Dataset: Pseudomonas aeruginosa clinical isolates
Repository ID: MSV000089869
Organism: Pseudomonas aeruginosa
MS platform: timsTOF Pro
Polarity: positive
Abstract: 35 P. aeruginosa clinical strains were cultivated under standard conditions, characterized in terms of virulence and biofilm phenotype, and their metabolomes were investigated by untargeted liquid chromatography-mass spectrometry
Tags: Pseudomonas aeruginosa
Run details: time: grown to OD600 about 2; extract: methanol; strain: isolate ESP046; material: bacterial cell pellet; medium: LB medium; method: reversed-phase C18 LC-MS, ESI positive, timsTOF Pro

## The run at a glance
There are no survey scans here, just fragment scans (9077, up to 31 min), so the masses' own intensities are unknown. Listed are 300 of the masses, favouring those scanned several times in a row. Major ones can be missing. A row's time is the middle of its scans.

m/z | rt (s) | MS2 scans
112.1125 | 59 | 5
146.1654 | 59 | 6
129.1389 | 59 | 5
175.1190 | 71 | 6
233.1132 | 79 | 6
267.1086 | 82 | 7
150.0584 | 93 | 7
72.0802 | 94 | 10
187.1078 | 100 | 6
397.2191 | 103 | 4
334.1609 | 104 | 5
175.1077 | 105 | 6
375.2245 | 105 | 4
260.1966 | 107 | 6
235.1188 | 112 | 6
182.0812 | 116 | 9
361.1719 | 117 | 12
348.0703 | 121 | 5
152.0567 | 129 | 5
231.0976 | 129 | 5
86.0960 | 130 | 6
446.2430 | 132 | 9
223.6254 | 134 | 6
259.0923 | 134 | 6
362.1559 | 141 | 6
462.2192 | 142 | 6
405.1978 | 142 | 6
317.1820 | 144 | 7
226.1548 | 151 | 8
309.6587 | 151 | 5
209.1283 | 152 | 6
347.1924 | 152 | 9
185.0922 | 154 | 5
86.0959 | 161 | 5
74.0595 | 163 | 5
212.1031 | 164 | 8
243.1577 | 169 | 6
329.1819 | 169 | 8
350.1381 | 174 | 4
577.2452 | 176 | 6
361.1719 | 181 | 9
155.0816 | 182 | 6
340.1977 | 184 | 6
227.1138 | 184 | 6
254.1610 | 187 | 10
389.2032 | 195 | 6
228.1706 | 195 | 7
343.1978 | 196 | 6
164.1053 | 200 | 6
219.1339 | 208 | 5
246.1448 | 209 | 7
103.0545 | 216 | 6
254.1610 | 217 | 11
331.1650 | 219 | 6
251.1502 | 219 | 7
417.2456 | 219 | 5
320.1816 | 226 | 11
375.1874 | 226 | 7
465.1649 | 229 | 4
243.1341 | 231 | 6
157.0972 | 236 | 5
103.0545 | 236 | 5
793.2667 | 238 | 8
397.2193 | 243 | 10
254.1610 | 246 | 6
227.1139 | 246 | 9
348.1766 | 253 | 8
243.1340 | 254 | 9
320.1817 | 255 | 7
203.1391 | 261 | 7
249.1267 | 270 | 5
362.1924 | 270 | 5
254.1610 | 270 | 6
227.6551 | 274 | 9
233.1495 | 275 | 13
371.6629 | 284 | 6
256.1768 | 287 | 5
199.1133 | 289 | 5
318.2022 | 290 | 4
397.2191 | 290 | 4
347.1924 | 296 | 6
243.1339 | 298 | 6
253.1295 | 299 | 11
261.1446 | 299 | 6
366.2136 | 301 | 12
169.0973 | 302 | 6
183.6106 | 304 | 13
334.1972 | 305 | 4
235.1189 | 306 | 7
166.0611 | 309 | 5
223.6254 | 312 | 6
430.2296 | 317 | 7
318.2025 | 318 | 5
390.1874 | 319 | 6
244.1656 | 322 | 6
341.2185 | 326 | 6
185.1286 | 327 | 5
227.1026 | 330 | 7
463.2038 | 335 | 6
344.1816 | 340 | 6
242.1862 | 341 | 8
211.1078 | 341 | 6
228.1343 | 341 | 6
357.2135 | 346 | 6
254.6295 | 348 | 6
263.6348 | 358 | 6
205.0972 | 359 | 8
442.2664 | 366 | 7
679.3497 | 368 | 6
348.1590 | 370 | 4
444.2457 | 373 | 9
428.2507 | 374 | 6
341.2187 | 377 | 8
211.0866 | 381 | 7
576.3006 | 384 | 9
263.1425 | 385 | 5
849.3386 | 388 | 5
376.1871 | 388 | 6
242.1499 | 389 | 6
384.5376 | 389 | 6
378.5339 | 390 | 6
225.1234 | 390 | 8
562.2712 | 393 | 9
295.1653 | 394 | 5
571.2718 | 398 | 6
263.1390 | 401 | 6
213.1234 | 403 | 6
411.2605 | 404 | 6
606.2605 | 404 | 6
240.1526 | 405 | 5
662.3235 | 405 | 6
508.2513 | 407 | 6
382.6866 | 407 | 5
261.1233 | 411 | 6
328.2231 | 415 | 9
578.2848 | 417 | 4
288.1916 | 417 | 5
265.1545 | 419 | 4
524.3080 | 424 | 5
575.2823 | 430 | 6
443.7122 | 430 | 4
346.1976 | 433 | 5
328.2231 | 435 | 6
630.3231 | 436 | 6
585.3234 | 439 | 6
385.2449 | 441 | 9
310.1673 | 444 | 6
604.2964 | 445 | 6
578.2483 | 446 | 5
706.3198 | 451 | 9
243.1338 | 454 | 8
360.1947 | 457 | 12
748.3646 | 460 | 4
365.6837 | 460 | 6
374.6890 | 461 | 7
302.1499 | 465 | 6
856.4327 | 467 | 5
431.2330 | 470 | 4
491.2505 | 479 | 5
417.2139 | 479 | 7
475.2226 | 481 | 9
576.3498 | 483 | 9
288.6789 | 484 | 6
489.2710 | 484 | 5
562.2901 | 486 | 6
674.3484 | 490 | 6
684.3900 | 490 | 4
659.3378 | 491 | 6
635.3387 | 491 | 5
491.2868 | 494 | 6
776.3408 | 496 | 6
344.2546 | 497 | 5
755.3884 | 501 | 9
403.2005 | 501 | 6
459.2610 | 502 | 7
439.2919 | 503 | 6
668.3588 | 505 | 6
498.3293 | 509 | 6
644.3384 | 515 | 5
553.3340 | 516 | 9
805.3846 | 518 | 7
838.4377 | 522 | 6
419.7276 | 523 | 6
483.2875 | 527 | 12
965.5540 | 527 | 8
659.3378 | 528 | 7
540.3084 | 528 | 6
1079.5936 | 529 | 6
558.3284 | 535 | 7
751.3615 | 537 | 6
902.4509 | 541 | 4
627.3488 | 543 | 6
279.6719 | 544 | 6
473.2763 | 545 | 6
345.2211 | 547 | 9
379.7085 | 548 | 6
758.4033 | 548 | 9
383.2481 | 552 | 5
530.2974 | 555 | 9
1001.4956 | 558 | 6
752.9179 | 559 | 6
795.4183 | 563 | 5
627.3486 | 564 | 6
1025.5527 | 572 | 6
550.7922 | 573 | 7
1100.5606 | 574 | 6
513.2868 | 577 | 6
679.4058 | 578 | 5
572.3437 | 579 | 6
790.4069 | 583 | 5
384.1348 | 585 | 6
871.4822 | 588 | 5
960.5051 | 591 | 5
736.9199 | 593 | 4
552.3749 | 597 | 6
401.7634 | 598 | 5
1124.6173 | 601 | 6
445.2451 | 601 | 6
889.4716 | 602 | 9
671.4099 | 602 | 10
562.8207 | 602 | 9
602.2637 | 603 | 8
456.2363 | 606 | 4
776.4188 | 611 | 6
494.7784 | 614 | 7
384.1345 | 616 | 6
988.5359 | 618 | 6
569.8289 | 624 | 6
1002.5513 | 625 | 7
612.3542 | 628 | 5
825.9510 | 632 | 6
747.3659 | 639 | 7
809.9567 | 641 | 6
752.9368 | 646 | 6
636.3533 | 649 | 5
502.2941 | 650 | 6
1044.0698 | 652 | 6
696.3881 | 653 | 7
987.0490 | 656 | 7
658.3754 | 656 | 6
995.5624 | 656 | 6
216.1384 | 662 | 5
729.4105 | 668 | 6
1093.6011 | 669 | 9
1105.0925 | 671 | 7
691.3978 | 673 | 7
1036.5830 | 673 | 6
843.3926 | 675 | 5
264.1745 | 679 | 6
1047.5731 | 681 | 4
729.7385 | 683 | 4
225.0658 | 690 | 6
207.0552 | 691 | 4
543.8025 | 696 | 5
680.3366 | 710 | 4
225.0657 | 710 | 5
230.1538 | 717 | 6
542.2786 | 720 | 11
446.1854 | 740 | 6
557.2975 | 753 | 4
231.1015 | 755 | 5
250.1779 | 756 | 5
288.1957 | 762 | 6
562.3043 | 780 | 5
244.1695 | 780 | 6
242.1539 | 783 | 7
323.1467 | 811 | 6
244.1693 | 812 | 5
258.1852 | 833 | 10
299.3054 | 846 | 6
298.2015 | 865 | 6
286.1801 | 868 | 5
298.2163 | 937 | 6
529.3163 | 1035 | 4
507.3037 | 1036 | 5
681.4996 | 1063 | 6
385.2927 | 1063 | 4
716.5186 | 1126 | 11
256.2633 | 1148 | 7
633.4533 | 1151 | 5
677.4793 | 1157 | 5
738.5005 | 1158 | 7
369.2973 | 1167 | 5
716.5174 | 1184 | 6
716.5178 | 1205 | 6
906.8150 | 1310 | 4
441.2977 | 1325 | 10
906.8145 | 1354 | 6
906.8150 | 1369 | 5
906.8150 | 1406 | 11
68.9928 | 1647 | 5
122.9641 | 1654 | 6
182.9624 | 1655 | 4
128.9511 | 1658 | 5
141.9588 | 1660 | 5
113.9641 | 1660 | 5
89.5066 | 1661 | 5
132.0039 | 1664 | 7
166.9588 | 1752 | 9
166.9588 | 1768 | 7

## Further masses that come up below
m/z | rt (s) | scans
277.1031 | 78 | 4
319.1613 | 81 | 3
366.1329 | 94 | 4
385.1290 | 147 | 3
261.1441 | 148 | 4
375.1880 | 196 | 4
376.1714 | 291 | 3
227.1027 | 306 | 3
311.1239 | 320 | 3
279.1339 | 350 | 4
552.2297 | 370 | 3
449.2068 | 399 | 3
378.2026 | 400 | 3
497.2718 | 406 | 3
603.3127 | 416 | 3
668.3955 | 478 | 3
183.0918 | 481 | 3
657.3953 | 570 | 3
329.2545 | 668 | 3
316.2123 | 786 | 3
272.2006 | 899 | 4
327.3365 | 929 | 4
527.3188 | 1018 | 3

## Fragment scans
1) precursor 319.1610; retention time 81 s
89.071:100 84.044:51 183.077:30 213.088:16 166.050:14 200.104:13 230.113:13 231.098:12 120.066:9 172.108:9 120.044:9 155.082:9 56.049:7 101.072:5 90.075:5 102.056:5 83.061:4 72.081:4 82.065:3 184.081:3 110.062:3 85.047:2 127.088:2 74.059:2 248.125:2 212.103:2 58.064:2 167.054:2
Assigned ions: 89.071 C3H9N2O+, 84.044 C4H6NO+. Tentatively Ala-Gln-Thr, CC(N)C(=O)NC(CCC(N)=O)C(=O)NC(C(=O)O)C(C)O or a related isomer (C12H22N4O6, [M+H]+). Class: Polypeptides.
Structure candidates for C12H22N4O6 [M+H]+, most likely first: Ala-Gln-Thr, CC(N)C(=O)NC(CCC(N)=O)C(=O)NC(C(=O)O)C(C)O, p=37% | other, p=63%

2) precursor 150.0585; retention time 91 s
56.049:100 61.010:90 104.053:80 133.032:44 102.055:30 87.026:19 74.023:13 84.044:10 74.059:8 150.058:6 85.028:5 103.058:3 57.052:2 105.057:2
Fragments: 133.032 C5H9O2S+, 104.053 C4H10NS+, 102.055 C4H8NO2+, 87.026 C4H7S+, 61.010 C2H5S+, 56.049 C3H6N+. Putatively Methionine (C5H11NO2S, [M+H]+): CSCCC(N)C(=O)O A positional isomer or stereoisomer could give the same spectrum. Compound class: Organic acids and derivatives > Carboxylic acids and derivatives.

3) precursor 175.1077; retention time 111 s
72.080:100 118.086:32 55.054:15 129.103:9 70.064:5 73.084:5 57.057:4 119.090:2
The precursor loses CH2O2 (formic acid (or H2O + CO)) to 129.103. Diagnostic: 72.080 valine immonium. Gly-Val, C7H14N2O3, [M+H]+, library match (level 2). SMILES CC(C)C(NC(=O)CN)C(=O)O Isomers are not excluded. Compound class: Organic acids and derivatives / Carboxylic acids and derivatives.

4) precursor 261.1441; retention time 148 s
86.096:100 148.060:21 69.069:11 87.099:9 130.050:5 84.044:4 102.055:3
Diagnostic: 86.096 leucine/isoleucine immonium. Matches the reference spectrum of Leu-Glu. Formula C11H20N2O5, ion [M+H]+, structure CC(C)CC(N)C(=O)NC(CCC(=O)O)C(=O)O. The spectrum does not separate it from Isoleucylglutamate (CCC(C)C(N)C(=O)NC(CCC(=O)O)C(=O)O). Compound class: Organic acids and derivatives > Carboxylic acids and derivatives.

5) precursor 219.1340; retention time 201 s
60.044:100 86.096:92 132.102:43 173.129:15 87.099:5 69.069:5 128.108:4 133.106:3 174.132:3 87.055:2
Fragment formulas: 173.129 C8H17N2O2+, 132.102 C6H14NO2+, 128.108 C7H14NO+, 87.055 C3H7N2O+, 86.096 C5H12N+, 60.044 C2H6NO+. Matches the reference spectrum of Serylleucine. Formula C9H18N2O4, ion [M+H]+, structure CC(C)CC(NC(=O)C(N)CO)C(=O)O. A positional isomer or stereoisomer could give the same spectrum. Class: Carboxylic acids and derivatives.

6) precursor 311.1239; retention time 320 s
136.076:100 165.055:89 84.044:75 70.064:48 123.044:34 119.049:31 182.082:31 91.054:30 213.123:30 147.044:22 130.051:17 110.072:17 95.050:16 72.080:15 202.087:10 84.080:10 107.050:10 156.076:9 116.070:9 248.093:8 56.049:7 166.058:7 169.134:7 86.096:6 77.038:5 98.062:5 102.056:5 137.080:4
[M+H]+ of C14H18N2O6: Glutamyltyrosine, NC(CCC(=O)NC(Cc1ccc(O)cc1)C(=O)O)C(=O)O. Class: Carboxylic acids and derivatives.
Structure candidates for C14H18N2O6 [M+H]+, most likely first: Glutamyltyrosine, NC(CCC(=O)NC(Cc1ccc(O)cc1)C(=O)O)C(=O)O, p=92% | other, p=8%

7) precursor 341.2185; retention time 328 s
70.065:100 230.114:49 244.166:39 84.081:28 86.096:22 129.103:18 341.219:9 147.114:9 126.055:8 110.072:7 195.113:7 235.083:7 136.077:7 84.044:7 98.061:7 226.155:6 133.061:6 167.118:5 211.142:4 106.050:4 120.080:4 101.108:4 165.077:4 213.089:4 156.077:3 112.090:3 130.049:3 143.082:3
Fragments: 244.166 C11H22N3O3+, 70.065 C4H8N+. Level 3: C16H28N4O4 | [M+H]+ | prolylprolyllysine or isomer | C1(C(=O)N2CCCC2C(=O)NC(CCCCN)C(=O)O)CCCN1. Belongs to Organic Polymers > Polypeptides.

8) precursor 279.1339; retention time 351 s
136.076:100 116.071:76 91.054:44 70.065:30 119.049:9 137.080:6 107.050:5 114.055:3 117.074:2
Marker ions: 136.076 tyrosine immonium, 91.054 benzyl/tropylium. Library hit: tyrosyl-proline; C14H18N2O4; [M+H]+; NC(Cc1ccc(O)cc1)C(=O)N1CCCC1C(=O)O. Compound class: Organic acids and derivatives / Carboxylic acids and derivatives.

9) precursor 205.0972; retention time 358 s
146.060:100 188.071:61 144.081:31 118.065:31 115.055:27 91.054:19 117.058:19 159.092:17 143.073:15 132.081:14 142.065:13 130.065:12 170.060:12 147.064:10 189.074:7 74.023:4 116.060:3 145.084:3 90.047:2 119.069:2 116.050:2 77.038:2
The precursor loses H3N (ammonia) to 188.071. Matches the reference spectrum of Tryptophan. Formula C11H12N2O2, ion [M+H]+, structure NC(Cc1c[nH]c2ccccc12)C(=O)O. Compound class: Organoheterocyclic compounds > Indoles and derivatives.

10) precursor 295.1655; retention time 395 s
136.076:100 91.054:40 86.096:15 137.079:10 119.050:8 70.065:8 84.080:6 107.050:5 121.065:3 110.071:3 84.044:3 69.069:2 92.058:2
Characteristic ions: 136.076 tyrosine immonium, 91.054 benzyl/tropylium. Level 3: C15H22N2O4 | [M+H]+ | H-Tyr-Leu-OH or isomer | CC(C)CC(NC(=O)C(N)Cc1ccc(O)cc1)C(=O)O Ambiguous: H-Tyr-Ile-OH (CCC(C)C(NC(=O)C(N)Cc1ccc(O)cc1)C(=O)O) fits too. Belongs to Organic acids and derivatives > Carboxylic acids and derivatives.

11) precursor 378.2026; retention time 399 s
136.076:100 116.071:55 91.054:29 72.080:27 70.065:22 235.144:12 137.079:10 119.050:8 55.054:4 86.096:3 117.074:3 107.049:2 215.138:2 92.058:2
Peaks explained: 235.144 C13H19N2O2+, 136.076 C8H10NO+, 116.071 C5H10NO2+, 91.054 C7H7+, 72.080 C4H10N+, 70.065 C4H8N+. Tentatively Tyr-Val-Pro, CC(C)C(NC(=O)C(N)Cc1ccc(O)cc1)C(=O)N1CCCC1C(=O)O or a related isomer (C19H27N3O5, [M+H]+). Class: Carboxylic acids and derivatives.

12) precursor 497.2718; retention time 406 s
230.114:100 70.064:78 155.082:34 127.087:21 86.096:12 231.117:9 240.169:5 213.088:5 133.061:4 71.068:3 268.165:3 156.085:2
Peaks explained: 230.114 C9H16N3O4+, 70.064 C4H8N+. Tentatively CCC(C)C(NC(=O)C1CCCN1C(=O)CN)C(=O)N1CCCC1C(=O)NC(CC(N)=O)C(=O)O or a related isomer (C22H36N6O7, [M+H]+). Class: Polypeptides.
Structure candidates for C22H36N6O7 [M+H]+, most likely first: CCC(C)C(NC(=O)C1CCCN1C(=O)CN)C(=O)N1CCCC1C(=O)NC(CC(N)=O)C(=O)O, p=20% | CC(C)CC(NC(=O)C1CCCN1C(=O)CN)C(=O)N1CCCC1C(=O)NC(CC(N)=O)C(=O)O (in silico), p=6% | other, p=74%

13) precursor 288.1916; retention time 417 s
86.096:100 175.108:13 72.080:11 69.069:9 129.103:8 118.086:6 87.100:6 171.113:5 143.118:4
Fragment formulas: 175.108 C7H15N2O3+, 86.096 C5H12N+, 72.080 C4H10N+. Tentatively Ile-Gly-Val, CCC(C)C(N)C(=O)NCC(=O)NC(C(=O)O)C(C)C or a related isomer (C13H25N3O4, [M+H]+). Class: Polypeptides.

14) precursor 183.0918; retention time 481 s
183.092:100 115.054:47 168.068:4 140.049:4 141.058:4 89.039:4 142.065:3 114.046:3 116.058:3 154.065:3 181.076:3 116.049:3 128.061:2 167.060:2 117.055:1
Neutral losses: C2H3N (acetonitrile) to 142.065. Neutral formula C12H10N2 ([M+H]+); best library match Harman, SMILES Cc1nccc2c1[nH]c1ccccc12. Class: Harmala alkaloids.

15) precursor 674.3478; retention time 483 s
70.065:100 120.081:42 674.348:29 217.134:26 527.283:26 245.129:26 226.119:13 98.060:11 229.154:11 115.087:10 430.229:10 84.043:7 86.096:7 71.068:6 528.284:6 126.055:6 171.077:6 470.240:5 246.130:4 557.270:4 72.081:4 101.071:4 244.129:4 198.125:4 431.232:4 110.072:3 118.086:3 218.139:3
Assigned ions: 527.283 C23H39N6O8+, 217.134 C13H17N2O+, 120.081 C8H10N+, 70.065 C4H8N+. Tentatively CC(C)C(NC(=O)C(CO)NC(=O)C(CCC(N)=O)NC(=O)C1CCCN1C(=O)C1CCCN1C(=O)C(N)Cc1ccccc1)C(=O)O or a related isomer (C32H47N7O9, [M+H]+). Class: Polypeptides.

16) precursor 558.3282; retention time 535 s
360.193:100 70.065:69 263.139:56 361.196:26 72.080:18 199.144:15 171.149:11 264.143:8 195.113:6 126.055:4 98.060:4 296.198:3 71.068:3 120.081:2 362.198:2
Likely CC(C)C(N)C(=O)NC(C(=O)N1CCCC1C(=O)N1CCCC1C(=O)NC(Cc1ccccc1)C(=O)O)C(C)C or a close isomer (C29H43N5O6, [M+H]+). Class: Polypeptides.

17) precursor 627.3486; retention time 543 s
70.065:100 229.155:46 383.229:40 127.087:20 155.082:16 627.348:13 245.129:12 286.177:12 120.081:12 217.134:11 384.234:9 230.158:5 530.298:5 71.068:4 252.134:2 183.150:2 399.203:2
Fragment formulas: 383.229 C18H31N4O5+, 245.129 C14H17N2O2+, 229.155 C11H21N2O3+, 155.082 C7H11N2O2+, 127.087 C6H11N2O+, 70.065 C4H8N+. Likely Isoleucine, L-prolyl-phenylalanyl-prolylglycyl-prolyl-, CCC(C)C(NC(=O)C1CCCN1C(=O)CNC(=O)C1CCCN1C(=O)C(Cc1ccccc1)NC(=O)C1CCCN1)C(=O)O or a close isomer (C32H46N6O7, [M+H]+). Class: Polypeptides.

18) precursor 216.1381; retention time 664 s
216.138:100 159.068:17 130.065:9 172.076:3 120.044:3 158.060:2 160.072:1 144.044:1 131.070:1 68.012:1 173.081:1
Fragments: 172.076 C11H10NO+, 130.065 C9H8N+. Putatively Pseudane V (C14H17NO, [M+H]+): CCCCCc1cc(=O)c2ccccc2[nH]1 A positional isomer or stereoisomer could give the same spectrum. Compound class: Quinolines and derivatives.

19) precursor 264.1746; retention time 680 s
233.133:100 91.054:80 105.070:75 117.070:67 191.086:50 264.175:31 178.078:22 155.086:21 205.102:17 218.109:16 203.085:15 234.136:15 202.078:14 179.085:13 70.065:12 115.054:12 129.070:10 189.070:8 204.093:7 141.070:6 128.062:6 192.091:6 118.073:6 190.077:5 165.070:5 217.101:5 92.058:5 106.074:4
Fragments: 233.133 C18H17+, 91.054 C7H7+. Nortriptyline, C19H21N, [M+H]+, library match (level 2). SMILES CNCCC=C1c2ccccc2CCc2ccccc21. (Dibenzocycloheptenes)

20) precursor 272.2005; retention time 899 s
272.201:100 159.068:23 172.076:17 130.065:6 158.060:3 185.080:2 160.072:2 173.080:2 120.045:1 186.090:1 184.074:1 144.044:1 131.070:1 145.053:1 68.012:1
[M+H]+ of C18H25NO, probably 2-Nonylquinolin-4(1h)-One, CCCCCCCCCc1cc(=O)c2ccccc2[nH]1. Class: Quinolines and derivatives.
Structure candidates for C18H25NO [M+H]+, most likely first: 2-Nonylquinolin-4(1h)-One, CCCCCCCCCc1cc(=O)c2ccccc2[nH]1, p=75% | other, p=25%

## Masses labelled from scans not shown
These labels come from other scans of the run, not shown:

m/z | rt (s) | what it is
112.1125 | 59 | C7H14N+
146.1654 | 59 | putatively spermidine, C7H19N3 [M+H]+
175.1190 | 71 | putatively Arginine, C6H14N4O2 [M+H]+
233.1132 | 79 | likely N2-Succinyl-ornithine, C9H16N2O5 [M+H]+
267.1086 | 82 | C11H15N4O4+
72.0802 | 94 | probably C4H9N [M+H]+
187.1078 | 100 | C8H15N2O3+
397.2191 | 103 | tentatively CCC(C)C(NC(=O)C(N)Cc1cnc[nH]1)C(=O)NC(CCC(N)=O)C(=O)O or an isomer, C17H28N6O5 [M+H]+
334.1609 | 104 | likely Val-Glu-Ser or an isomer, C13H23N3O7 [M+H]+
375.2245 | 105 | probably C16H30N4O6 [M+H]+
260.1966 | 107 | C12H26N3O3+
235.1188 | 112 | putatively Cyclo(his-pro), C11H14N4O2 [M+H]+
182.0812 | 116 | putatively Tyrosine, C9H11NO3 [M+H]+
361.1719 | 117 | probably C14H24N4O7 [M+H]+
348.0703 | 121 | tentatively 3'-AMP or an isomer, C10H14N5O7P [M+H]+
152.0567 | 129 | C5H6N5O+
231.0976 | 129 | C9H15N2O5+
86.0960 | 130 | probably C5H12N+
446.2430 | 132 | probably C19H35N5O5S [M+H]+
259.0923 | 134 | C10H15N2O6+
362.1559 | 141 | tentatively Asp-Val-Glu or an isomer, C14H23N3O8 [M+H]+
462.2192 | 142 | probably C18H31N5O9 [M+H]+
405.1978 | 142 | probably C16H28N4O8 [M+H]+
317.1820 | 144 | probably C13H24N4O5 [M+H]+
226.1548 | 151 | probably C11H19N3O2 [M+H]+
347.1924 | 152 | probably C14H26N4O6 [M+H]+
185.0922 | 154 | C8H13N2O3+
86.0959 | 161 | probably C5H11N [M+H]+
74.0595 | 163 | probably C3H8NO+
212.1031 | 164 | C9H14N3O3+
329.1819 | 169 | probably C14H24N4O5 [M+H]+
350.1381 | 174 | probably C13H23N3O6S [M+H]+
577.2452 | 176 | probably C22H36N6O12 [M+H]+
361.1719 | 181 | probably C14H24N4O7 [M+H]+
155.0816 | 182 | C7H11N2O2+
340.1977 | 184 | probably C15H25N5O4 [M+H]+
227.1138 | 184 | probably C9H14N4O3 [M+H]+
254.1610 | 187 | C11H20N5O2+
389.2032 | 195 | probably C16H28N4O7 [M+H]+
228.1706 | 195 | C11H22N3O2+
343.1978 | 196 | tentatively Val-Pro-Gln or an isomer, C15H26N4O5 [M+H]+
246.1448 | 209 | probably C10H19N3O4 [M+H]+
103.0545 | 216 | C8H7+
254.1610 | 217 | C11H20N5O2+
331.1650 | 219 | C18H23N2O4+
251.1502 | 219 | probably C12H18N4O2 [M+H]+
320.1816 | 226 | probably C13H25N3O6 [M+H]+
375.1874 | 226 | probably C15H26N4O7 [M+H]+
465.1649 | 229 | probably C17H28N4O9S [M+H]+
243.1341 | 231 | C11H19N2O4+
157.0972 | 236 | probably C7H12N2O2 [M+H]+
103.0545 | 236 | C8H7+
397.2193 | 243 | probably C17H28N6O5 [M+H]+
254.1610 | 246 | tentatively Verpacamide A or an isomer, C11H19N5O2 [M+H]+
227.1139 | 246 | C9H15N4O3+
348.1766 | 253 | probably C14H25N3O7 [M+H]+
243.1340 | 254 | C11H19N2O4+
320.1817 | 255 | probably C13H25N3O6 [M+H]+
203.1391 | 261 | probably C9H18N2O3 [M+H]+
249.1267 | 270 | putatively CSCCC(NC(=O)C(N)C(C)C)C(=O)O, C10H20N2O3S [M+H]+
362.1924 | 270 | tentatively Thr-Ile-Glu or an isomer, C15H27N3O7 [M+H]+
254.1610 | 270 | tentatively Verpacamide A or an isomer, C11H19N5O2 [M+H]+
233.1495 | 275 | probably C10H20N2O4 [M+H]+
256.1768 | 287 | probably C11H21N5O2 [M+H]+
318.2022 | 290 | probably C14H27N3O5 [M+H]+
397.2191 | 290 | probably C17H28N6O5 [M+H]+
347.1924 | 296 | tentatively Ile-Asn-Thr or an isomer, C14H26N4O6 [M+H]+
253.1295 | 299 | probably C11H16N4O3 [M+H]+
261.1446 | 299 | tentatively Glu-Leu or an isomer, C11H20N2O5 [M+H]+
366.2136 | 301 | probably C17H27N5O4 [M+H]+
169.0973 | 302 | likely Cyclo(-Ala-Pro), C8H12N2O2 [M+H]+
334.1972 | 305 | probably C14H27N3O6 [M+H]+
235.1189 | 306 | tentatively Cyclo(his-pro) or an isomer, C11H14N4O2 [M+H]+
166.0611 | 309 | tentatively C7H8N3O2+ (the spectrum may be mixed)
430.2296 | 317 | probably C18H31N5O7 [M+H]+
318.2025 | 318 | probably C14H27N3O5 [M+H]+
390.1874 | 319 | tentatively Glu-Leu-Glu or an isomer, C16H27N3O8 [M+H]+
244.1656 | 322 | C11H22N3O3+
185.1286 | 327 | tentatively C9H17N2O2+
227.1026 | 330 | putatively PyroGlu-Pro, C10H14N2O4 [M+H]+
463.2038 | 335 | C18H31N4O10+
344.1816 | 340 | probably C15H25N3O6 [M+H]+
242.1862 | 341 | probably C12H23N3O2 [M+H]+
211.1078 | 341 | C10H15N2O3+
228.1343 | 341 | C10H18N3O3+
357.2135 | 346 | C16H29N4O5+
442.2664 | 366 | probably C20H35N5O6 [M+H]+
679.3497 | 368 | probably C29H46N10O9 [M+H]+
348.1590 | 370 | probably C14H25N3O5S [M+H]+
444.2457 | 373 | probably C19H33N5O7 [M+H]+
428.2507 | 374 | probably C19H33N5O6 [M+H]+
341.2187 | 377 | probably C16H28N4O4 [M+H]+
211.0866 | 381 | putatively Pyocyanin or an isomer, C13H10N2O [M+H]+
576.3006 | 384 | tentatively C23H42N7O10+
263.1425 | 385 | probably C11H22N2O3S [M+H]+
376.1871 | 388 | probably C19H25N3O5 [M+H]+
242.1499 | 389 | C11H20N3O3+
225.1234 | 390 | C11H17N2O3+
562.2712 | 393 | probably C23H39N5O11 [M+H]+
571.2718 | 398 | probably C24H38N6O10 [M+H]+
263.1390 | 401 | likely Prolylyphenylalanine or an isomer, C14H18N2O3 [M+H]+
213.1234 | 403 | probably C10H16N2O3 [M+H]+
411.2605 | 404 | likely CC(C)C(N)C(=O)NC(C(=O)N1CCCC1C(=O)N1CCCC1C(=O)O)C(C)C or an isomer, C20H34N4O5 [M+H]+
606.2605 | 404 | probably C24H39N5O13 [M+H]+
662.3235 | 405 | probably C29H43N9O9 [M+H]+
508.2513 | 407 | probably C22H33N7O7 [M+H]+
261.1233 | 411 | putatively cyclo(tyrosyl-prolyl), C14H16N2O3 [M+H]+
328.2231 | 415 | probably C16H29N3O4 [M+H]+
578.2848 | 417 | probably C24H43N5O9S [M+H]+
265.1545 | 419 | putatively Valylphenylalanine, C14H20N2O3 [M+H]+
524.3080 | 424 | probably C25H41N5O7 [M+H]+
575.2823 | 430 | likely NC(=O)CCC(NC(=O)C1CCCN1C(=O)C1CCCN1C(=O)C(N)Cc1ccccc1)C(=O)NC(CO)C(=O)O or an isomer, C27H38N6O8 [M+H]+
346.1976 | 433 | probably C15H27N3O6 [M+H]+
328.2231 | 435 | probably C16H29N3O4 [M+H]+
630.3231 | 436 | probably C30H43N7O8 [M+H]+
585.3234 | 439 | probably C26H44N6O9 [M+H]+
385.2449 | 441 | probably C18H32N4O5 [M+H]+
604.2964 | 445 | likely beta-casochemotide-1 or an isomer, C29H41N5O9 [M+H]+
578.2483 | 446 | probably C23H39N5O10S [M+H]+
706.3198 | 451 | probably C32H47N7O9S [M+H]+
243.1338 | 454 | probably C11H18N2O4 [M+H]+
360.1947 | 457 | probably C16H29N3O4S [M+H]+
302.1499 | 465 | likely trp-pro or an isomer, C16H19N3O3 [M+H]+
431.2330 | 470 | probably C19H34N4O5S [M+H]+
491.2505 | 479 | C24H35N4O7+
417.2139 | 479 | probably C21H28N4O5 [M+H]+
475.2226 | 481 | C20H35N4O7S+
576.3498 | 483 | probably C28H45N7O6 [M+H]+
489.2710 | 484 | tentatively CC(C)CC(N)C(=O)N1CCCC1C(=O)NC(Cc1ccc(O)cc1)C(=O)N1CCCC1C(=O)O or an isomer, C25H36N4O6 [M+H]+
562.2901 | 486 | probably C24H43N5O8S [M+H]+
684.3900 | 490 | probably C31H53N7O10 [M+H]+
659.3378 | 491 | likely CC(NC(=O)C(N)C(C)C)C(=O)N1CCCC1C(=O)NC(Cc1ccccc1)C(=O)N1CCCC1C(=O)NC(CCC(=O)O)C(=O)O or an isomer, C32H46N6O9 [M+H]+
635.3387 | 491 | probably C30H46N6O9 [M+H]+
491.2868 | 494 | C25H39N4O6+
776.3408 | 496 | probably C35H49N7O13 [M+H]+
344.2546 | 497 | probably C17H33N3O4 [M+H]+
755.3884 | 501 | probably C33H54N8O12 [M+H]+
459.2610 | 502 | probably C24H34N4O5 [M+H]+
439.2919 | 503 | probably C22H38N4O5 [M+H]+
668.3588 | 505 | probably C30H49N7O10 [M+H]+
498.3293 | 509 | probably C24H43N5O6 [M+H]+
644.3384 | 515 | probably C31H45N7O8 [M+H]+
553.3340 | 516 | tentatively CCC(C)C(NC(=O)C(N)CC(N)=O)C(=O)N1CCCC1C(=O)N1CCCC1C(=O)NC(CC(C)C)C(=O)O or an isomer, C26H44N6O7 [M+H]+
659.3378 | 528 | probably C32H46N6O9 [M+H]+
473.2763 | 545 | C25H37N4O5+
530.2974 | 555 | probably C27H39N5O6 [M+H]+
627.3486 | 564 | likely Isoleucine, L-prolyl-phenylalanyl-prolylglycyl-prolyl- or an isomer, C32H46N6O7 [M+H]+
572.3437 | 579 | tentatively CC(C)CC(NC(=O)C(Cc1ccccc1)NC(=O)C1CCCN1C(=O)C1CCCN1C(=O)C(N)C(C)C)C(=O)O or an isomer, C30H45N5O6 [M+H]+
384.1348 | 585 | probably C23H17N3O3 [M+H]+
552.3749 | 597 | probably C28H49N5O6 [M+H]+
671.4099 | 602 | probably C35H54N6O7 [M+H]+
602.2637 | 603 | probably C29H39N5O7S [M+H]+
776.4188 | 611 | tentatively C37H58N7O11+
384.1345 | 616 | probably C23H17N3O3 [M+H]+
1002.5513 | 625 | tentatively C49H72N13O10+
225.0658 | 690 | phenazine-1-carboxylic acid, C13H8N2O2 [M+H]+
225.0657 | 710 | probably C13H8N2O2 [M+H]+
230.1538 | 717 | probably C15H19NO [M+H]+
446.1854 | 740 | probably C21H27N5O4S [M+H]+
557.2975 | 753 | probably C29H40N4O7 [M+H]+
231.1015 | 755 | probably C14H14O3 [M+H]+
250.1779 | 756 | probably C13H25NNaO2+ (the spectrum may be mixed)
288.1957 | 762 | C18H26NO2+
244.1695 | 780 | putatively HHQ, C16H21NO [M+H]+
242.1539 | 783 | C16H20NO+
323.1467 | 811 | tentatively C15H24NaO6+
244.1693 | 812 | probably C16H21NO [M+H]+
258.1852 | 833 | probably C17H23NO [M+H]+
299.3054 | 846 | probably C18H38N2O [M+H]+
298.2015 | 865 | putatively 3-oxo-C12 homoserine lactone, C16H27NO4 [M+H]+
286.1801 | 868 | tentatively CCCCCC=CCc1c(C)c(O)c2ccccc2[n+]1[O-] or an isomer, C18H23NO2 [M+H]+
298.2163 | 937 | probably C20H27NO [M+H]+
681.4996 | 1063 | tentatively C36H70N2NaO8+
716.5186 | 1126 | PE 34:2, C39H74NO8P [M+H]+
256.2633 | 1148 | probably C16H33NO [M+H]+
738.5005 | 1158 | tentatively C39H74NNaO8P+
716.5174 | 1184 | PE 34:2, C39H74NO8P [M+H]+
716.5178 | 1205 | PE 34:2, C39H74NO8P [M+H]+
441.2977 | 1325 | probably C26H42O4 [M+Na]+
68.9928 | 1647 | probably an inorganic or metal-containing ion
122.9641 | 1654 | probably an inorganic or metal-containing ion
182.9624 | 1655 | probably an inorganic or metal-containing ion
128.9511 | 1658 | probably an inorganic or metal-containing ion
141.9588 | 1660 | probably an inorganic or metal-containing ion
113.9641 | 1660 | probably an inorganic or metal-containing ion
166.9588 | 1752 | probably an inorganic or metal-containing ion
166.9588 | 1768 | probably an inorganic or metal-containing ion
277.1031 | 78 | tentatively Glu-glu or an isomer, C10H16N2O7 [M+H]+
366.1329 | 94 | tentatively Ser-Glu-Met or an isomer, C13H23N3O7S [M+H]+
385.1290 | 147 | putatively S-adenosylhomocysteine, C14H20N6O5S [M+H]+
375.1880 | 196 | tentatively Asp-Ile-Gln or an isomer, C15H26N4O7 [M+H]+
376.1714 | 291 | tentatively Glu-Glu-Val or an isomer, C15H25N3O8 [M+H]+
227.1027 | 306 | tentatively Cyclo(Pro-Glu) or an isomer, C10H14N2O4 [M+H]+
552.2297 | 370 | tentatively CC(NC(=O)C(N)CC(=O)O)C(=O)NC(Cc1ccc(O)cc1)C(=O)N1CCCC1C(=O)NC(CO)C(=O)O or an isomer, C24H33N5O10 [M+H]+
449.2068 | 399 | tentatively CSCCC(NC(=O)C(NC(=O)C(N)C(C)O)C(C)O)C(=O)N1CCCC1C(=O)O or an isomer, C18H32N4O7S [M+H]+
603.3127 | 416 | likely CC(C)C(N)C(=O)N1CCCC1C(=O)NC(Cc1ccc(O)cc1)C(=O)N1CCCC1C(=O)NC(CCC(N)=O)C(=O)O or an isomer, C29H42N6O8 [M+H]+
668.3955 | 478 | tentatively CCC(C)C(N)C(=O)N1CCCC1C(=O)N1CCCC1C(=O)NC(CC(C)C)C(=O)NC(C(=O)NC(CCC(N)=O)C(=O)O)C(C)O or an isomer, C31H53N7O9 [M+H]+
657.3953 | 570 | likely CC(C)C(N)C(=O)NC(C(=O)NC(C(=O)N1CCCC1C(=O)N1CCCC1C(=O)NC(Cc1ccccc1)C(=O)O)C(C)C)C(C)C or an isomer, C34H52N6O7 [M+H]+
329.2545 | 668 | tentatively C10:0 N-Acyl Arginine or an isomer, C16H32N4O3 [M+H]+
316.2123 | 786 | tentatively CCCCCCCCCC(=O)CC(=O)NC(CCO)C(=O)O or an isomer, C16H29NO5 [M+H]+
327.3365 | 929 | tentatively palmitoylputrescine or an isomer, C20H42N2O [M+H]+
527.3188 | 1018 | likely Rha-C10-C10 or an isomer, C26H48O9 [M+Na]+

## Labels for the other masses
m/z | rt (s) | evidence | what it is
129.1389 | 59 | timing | probably [M+H-NH3]+ of the molecule that gives 146.1654 (putatively spermidine)
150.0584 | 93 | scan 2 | putatively Methionine, C5H11NO2S [M+H]+
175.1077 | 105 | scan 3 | putatively Gly-Val, C7H14N2O3 [M+H]+
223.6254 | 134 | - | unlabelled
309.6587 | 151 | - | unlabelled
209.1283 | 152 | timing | probably [M+H-NH3]+ of the molecule that gives 226.1548 (C11H19N3O2)
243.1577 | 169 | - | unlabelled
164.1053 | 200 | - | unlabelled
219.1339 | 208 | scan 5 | putatively Serylleucine or an isomer, C9H18N2O4 [M+H]+
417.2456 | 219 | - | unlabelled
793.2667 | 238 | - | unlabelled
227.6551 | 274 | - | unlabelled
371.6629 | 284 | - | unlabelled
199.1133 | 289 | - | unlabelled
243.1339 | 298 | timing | probably [M+H-H2O]+ of the molecule that gives 261.1446 (tentatively Glu-Leu or an isomer)
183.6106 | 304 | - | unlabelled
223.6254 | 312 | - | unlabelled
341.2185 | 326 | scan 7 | tentatively prolylprolyllysine or an isomer, C16H28N4O4 [M+H]+
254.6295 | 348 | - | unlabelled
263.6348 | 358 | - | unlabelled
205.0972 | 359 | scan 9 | putatively Tryptophan, C11H12N2O2 [M+H]+
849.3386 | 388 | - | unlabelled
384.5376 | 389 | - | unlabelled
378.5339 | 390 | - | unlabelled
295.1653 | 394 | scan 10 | tentatively H-Tyr-Leu-OH or an isomer, C15H22N2O4 [M+H]+
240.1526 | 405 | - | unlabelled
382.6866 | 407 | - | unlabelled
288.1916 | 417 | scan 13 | tentatively Ile-Gly-Val or an isomer, C13H25N3O4 [M+H]+
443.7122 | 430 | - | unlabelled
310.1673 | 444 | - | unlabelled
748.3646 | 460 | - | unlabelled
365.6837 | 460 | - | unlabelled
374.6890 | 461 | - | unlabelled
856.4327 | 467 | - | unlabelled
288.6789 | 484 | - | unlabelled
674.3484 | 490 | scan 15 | tentatively CC(C)C(NC(=O)C(CO)NC(=O)C(CCC(N)=O)NC(=O)C1CCCN1C(=O)C1CCCN1C(=O)C(N)Cc1ccccc1)C(=O)O or an isomer, C32H47N7O9 [M+H]+
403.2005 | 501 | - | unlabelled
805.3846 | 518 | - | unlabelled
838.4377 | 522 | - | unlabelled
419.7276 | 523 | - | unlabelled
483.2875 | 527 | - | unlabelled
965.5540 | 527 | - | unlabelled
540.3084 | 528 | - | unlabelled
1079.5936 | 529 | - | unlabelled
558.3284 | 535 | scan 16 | likely CC(C)C(N)C(=O)NC(C(=O)N1CCCC1C(=O)N1CCCC1C(=O)NC(Cc1ccccc1)C(=O)O)C(C)C or an isomer, C29H43N5O6 [M+H]+
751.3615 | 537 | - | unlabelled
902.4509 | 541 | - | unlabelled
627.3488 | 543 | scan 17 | likely Isoleucine, L-prolyl-phenylalanyl-prolylglycyl-prolyl- or an isomer, C32H46N6O7 [M+H]+
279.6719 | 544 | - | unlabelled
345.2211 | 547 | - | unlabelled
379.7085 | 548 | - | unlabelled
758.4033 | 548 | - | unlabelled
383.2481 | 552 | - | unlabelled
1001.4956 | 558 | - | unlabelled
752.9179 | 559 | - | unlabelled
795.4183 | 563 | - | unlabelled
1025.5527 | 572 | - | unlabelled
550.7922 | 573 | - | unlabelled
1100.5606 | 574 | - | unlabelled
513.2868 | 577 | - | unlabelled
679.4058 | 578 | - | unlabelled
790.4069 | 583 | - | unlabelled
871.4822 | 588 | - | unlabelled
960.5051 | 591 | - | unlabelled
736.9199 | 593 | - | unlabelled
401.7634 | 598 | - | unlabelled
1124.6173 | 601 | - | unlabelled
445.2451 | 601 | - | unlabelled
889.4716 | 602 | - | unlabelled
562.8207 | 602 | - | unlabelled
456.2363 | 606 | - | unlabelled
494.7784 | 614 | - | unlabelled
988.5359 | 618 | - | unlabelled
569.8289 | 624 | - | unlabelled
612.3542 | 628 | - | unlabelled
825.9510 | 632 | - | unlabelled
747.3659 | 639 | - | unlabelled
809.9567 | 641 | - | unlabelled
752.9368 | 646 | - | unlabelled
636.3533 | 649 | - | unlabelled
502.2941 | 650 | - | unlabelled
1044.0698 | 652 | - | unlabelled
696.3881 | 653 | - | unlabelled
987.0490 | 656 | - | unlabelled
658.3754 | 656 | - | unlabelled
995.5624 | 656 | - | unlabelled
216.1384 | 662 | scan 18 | putatively Pseudane V, C14H17NO [M+H]+
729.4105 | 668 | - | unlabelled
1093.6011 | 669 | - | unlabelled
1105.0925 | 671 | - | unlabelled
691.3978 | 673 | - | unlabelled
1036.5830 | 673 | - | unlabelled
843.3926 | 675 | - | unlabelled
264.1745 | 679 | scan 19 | putatively Nortriptyline, C19H21N [M+H]+
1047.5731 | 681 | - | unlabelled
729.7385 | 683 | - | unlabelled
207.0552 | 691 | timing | probably [M+H-H2O]+ of the molecule that gives 225.0658 (phenazine-1-carboxylic acid)
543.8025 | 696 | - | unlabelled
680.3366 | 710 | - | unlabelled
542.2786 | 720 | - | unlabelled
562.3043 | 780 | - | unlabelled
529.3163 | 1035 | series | probably a PEG-type polymer or detergent, in a series with steps of C2H4O
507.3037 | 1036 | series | probably a PEG-type polymer or detergent, in a series with steps of C2H4O
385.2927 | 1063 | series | probably a PEG-type polymer or detergent, in a series with steps of C2H4O
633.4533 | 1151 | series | probably a PEG-type polymer or detergent, in a series with steps of C2H4O
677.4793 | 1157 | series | probably a PEG-type polymer or detergent, in a series with steps of C2H4O
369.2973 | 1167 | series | probably a PEG-type polymer or detergent, in a series with steps of C2H4O
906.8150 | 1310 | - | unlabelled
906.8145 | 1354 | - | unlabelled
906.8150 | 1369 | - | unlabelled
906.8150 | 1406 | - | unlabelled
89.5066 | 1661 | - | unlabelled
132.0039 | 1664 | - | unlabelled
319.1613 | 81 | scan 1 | tentatively Ala-Gln-Thr or an isomer, C12H22N4O6 [M+H]+
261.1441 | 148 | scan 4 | putatively Leu-Glu or an isomer, C11H20N2O5 [M+H]+
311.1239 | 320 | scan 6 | Glutamyltyrosine, C14H18N2O6 [M+H]+
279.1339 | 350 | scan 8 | putatively tyrosyl-proline, C14H18N2O4 [M+H]+
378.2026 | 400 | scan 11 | tentatively Tyr-Val-Pro or an isomer, C19H27N3O5 [M+H]+
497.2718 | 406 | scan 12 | tentatively CCC(C)C(NC(=O)C1CCCN1C(=O)CN)C(=O)N1CCCC1C(=O)NC(CC(N)=O)C(=O)O or an isomer, C22H36N6O7 [M+H]+
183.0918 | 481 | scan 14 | putatively Harman, C12H10N2 [M+H]+
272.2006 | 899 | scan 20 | likely 2-Nonylquinolin-4(1h)-One, C18H25NO [M+H]+

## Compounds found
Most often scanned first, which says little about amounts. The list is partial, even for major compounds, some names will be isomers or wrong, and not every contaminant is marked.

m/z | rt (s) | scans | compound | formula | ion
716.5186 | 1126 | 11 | PE 34:2 | C39H74NO8P | [M+H]+
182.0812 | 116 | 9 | putatively Tyrosine | C9H11NO3 | [M+H]+
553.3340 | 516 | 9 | tentatively CCC(C)C(NC(=O)C(N)CC(N)=O)C(=O)N1CCCC1C(=O)N1CCCC1C(=O)NC(CC(C)C)C(=O)O or an isomer | C26H44N6O7 | [M+H]+
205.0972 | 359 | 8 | putatively Tryptophan | C11H12N2O2 | [M+H]+
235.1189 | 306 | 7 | tentatively Cyclo(his-pro) or an isomer | C11H14N4O2 | [M+H]+
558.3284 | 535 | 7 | likely CC(C)C(N)C(=O)NC(C(=O)N1CCCC1C(=O)N1CCCC1C(=O)NC(Cc1ccccc1)C(=O)O)C(C)C or an isomer | C29H43N5O6 | [M+H]+
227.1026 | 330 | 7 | putatively PyroGlu-Pro | C10H14N2O4 | [M+H]+
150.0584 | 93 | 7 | putatively Methionine | C5H11NO2S | [M+H]+
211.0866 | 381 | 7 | putatively Pyocyanin or an isomer | C13H10N2O | [M+H]+
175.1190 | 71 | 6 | putatively Arginine | C6H14N4O2 | [M+H]+
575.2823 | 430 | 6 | likely NC(=O)CCC(NC(=O)C1CCCN1C(=O)C1CCCN1C(=O)C(N)Cc1ccccc1)C(=O)NC(CO)C(=O)O or an isomer | C27H38N6O8 | [M+H]+
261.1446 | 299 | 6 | tentatively Glu-Leu or an isomer | C11H20N2O5 | [M+H]+
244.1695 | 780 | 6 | putatively HHQ | C16H21NO | [M+H]+
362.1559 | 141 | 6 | tentatively Asp-Val-Glu or an isomer | C14H23N3O8 | [M+H]+
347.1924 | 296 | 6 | tentatively Ile-Asn-Thr or an isomer | C14H26N4O6 | [M+H]+
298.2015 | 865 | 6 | putatively 3-oxo-C12 homoserine lactone | C16H27NO4 | [M+H]+
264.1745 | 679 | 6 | putatively Nortriptyline | C19H21N | [M+H]+
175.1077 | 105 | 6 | putatively Gly-Val | C7H14N2O3 | [M+H]+
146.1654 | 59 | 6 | putatively spermidine | C7H19N3 | [M+H]+
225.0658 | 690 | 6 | phenazine-1-carboxylic acid | C13H8N2O2 | [M+H]+
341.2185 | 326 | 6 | tentatively prolylprolyllysine or an isomer | C16H28N4O4 | [M+H]+
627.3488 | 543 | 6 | likely Isoleucine, L-prolyl-phenylalanyl-prolylglycyl-prolyl- or an isomer | C32H46N6O7 | [M+H]+
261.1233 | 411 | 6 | putatively cyclo(tyrosyl-prolyl) | C14H16N2O3 | [M+H]+
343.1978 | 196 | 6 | tentatively Val-Pro-Gln or an isomer | C15H26N4O5 | [M+H]+
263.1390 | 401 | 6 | likely Prolylyphenylalanine or an isomer | C14H18N2O3 | [M+H]+
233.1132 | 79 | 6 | likely N2-Succinyl-ornithine | C9H16N2O5 | [M+H]+
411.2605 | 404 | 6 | likely CC(C)C(N)C(=O)NC(C(=O)N1CCCC1C(=O)N1CCCC1C(=O)O)C(C)C or an isomer | C20H34N4O5 | [M+H]+
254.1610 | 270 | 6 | tentatively Verpacamide A or an isomer | C11H19N5O2 | [M+H]+
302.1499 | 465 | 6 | likely trp-pro or an isomer | C16H19N3O3 | [M+H]+
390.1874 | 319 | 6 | tentatively Glu-Leu-Glu or an isomer | C16H27N3O8 | [M+H]+
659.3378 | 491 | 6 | likely CC(NC(=O)C(N)C(C)C)C(=O)N1CCCC1C(=O)NC(Cc1ccccc1)C(=O)N1CCCC1C(=O)NC(CCC(=O)O)C(=O)O or an isomer | C32H46N6O9 | [M+H]+
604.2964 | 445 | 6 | likely beta-casochemotide-1 or an isomer | C29H41N5O9 | [M+H]+
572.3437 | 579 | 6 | tentatively CC(C)CC(NC(=O)C(Cc1ccccc1)NC(=O)C1CCCN1C(=O)C1CCCN1C(=O)C(N)C(C)C)C(=O)O or an isomer | C30H45N5O6 | [M+H]+
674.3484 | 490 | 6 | tentatively CC(C)C(NC(=O)C(CO)NC(=O)C(CCC(N)=O)NC(=O)C1CCCN1C(=O)C1CCCN1C(=O)C(N)Cc1ccccc1)C(=O)O or an isomer | C32H47N7O9 | [M+H]+
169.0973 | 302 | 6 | likely Cyclo(-Ala-Pro) | C8H12N2O2 | [M+H]+
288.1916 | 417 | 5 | tentatively Ile-Gly-Val or an isomer | C13H25N3O4 | [M+H]+
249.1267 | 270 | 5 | putatively CSCCC(NC(=O)C(N)C(C)C)C(=O)O | C10H20N2O3S | [M+H]+
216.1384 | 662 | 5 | putatively Pseudane V | C14H17NO | [M+H]+
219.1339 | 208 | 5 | putatively Serylleucine or an isomer | C9H18N2O4 | [M+H]+
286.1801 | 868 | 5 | tentatively CCCCCC=CCc1c(C)c(O)c2ccccc2[n+]1[O-] or an isomer | C18H23NO2 | [M+H]+
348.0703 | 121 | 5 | tentatively 3'-AMP or an isomer | C10H14N5O7P | [M+H]+
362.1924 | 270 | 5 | tentatively Thr-Ile-Glu or an isomer | C15H27N3O7 | [M+H]+
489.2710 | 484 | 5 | tentatively CC(C)CC(N)C(=O)N1CCCC1C(=O)NC(Cc1ccc(O)cc1)C(=O)N1CCCC1C(=O)O or an isomer | C25H36N4O6 | [M+H]+
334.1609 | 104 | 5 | likely Val-Glu-Ser or an isomer | C13H23N3O7 | [M+H]+
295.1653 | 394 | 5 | tentatively H-Tyr-Leu-OH or an isomer | C15H22N2O4 | [M+H]+
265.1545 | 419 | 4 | putatively Valylphenylalanine | C14H20N2O3 | [M+H]+
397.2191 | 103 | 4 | tentatively CCC(C)C(NC(=O)C(N)Cc1cnc[nH]1)C(=O)NC(CCC(N)=O)C(=O)O or an isomer | C17H28N6O5 | [M+H]+
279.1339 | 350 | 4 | putatively tyrosyl-proline | C14H18N2O4 | [M+H]+
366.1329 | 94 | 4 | tentatively Ser-Glu-Met or an isomer | C13H23N3O7S | [M+H]+
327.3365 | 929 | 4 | tentatively palmitoylputrescine or an isomer | C20H42N2O | [M+H]+
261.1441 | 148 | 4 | putatively Leu-Glu or an isomer | C11H20N2O5 | [M+H]+
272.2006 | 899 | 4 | likely 2-Nonylquinolin-4(1h)-One | C18H25NO | [M+H]+
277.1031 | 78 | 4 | tentatively Glu-glu or an isomer | C10H16N2O7 | [M+H]+
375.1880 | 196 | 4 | tentatively Asp-Ile-Gln or an isomer | C15H26N4O7 | [M+H]+
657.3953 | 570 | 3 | likely CC(C)C(N)C(=O)NC(C(=O)NC(C(=O)N1CCCC1C(=O)N1CCCC1C(=O)NC(Cc1ccccc1)C(=O)O)C(C)C)C(C)C or an isomer | C34H52N6O7 | [M+H]+
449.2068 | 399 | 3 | tentatively CSCCC(NC(=O)C(NC(=O)C(N)C(C)O)C(C)O)C(=O)N1CCCC1C(=O)O or an isomer | C18H32N4O7S | [M+H]+
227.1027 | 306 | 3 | tentatively Cyclo(Pro-Glu) or an isomer | C10H14N2O4 | [M+H]+
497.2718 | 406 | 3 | tentatively CCC(C)C(NC(=O)C1CCCN1C(=O)CN)C(=O)N1CCCC1C(=O)NC(CC(N)=O)C(=O)O or an isomer | C22H36N6O7 | [M+H]+
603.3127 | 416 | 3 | likely CC(C)C(N)C(=O)N1CCCC1C(=O)NC(Cc1ccc(O)cc1)C(=O)N1CCCC1C(=O)NC(CCC(N)=O)C(=O)O or an isomer | C29H42N6O8 | [M+H]+
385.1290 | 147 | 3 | putatively S-adenosylhomocysteine | C14H20N6O5S | [M+H]+
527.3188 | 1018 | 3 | likely Rha-C10-C10 or an isomer | C26H48O9 | [M+Na]+
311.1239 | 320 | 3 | Glutamyltyrosine | C14H18N2O6 | [M+H]+
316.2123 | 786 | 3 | tentatively CCCCCCCCCC(=O)CC(=O)NC(CCO)C(=O)O or an isomer | C16H29NO5 | [M+H]+
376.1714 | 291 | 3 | tentatively Glu-Glu-Val or an isomer | C15H25N3O8 | [M+H]+
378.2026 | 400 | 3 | tentatively Tyr-Val-Pro or an isomer | C19H27N3O5 | [M+H]+
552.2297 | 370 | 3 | tentatively CC(NC(=O)C(N)CC(=O)O)C(=O)NC(Cc1ccc(O)cc1)C(=O)N1CCCC1C(=O)NC(CO)C(=O)O or an isomer | C24H33N5O10 | [M+H]+
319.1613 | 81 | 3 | tentatively Ala-Gln-Thr or an isomer | C12H22N4O6 | [M+H]+
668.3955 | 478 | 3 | tentatively CCC(C)C(N)C(=O)N1CCCC1C(=O)N1CCCC1C(=O)NC(CC(C)C)C(=O)NC(C(=O)NC(CCC(N)=O)C(=O)O)C(C)O or an isomer | C31H53N7O9 | [M+H]+
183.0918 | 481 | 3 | putatively Harman | C12H10N2 | [M+H]+
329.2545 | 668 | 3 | tentatively C10:0 N-Acyl Arginine or an isomer | C16H32N4O3 | [M+H]+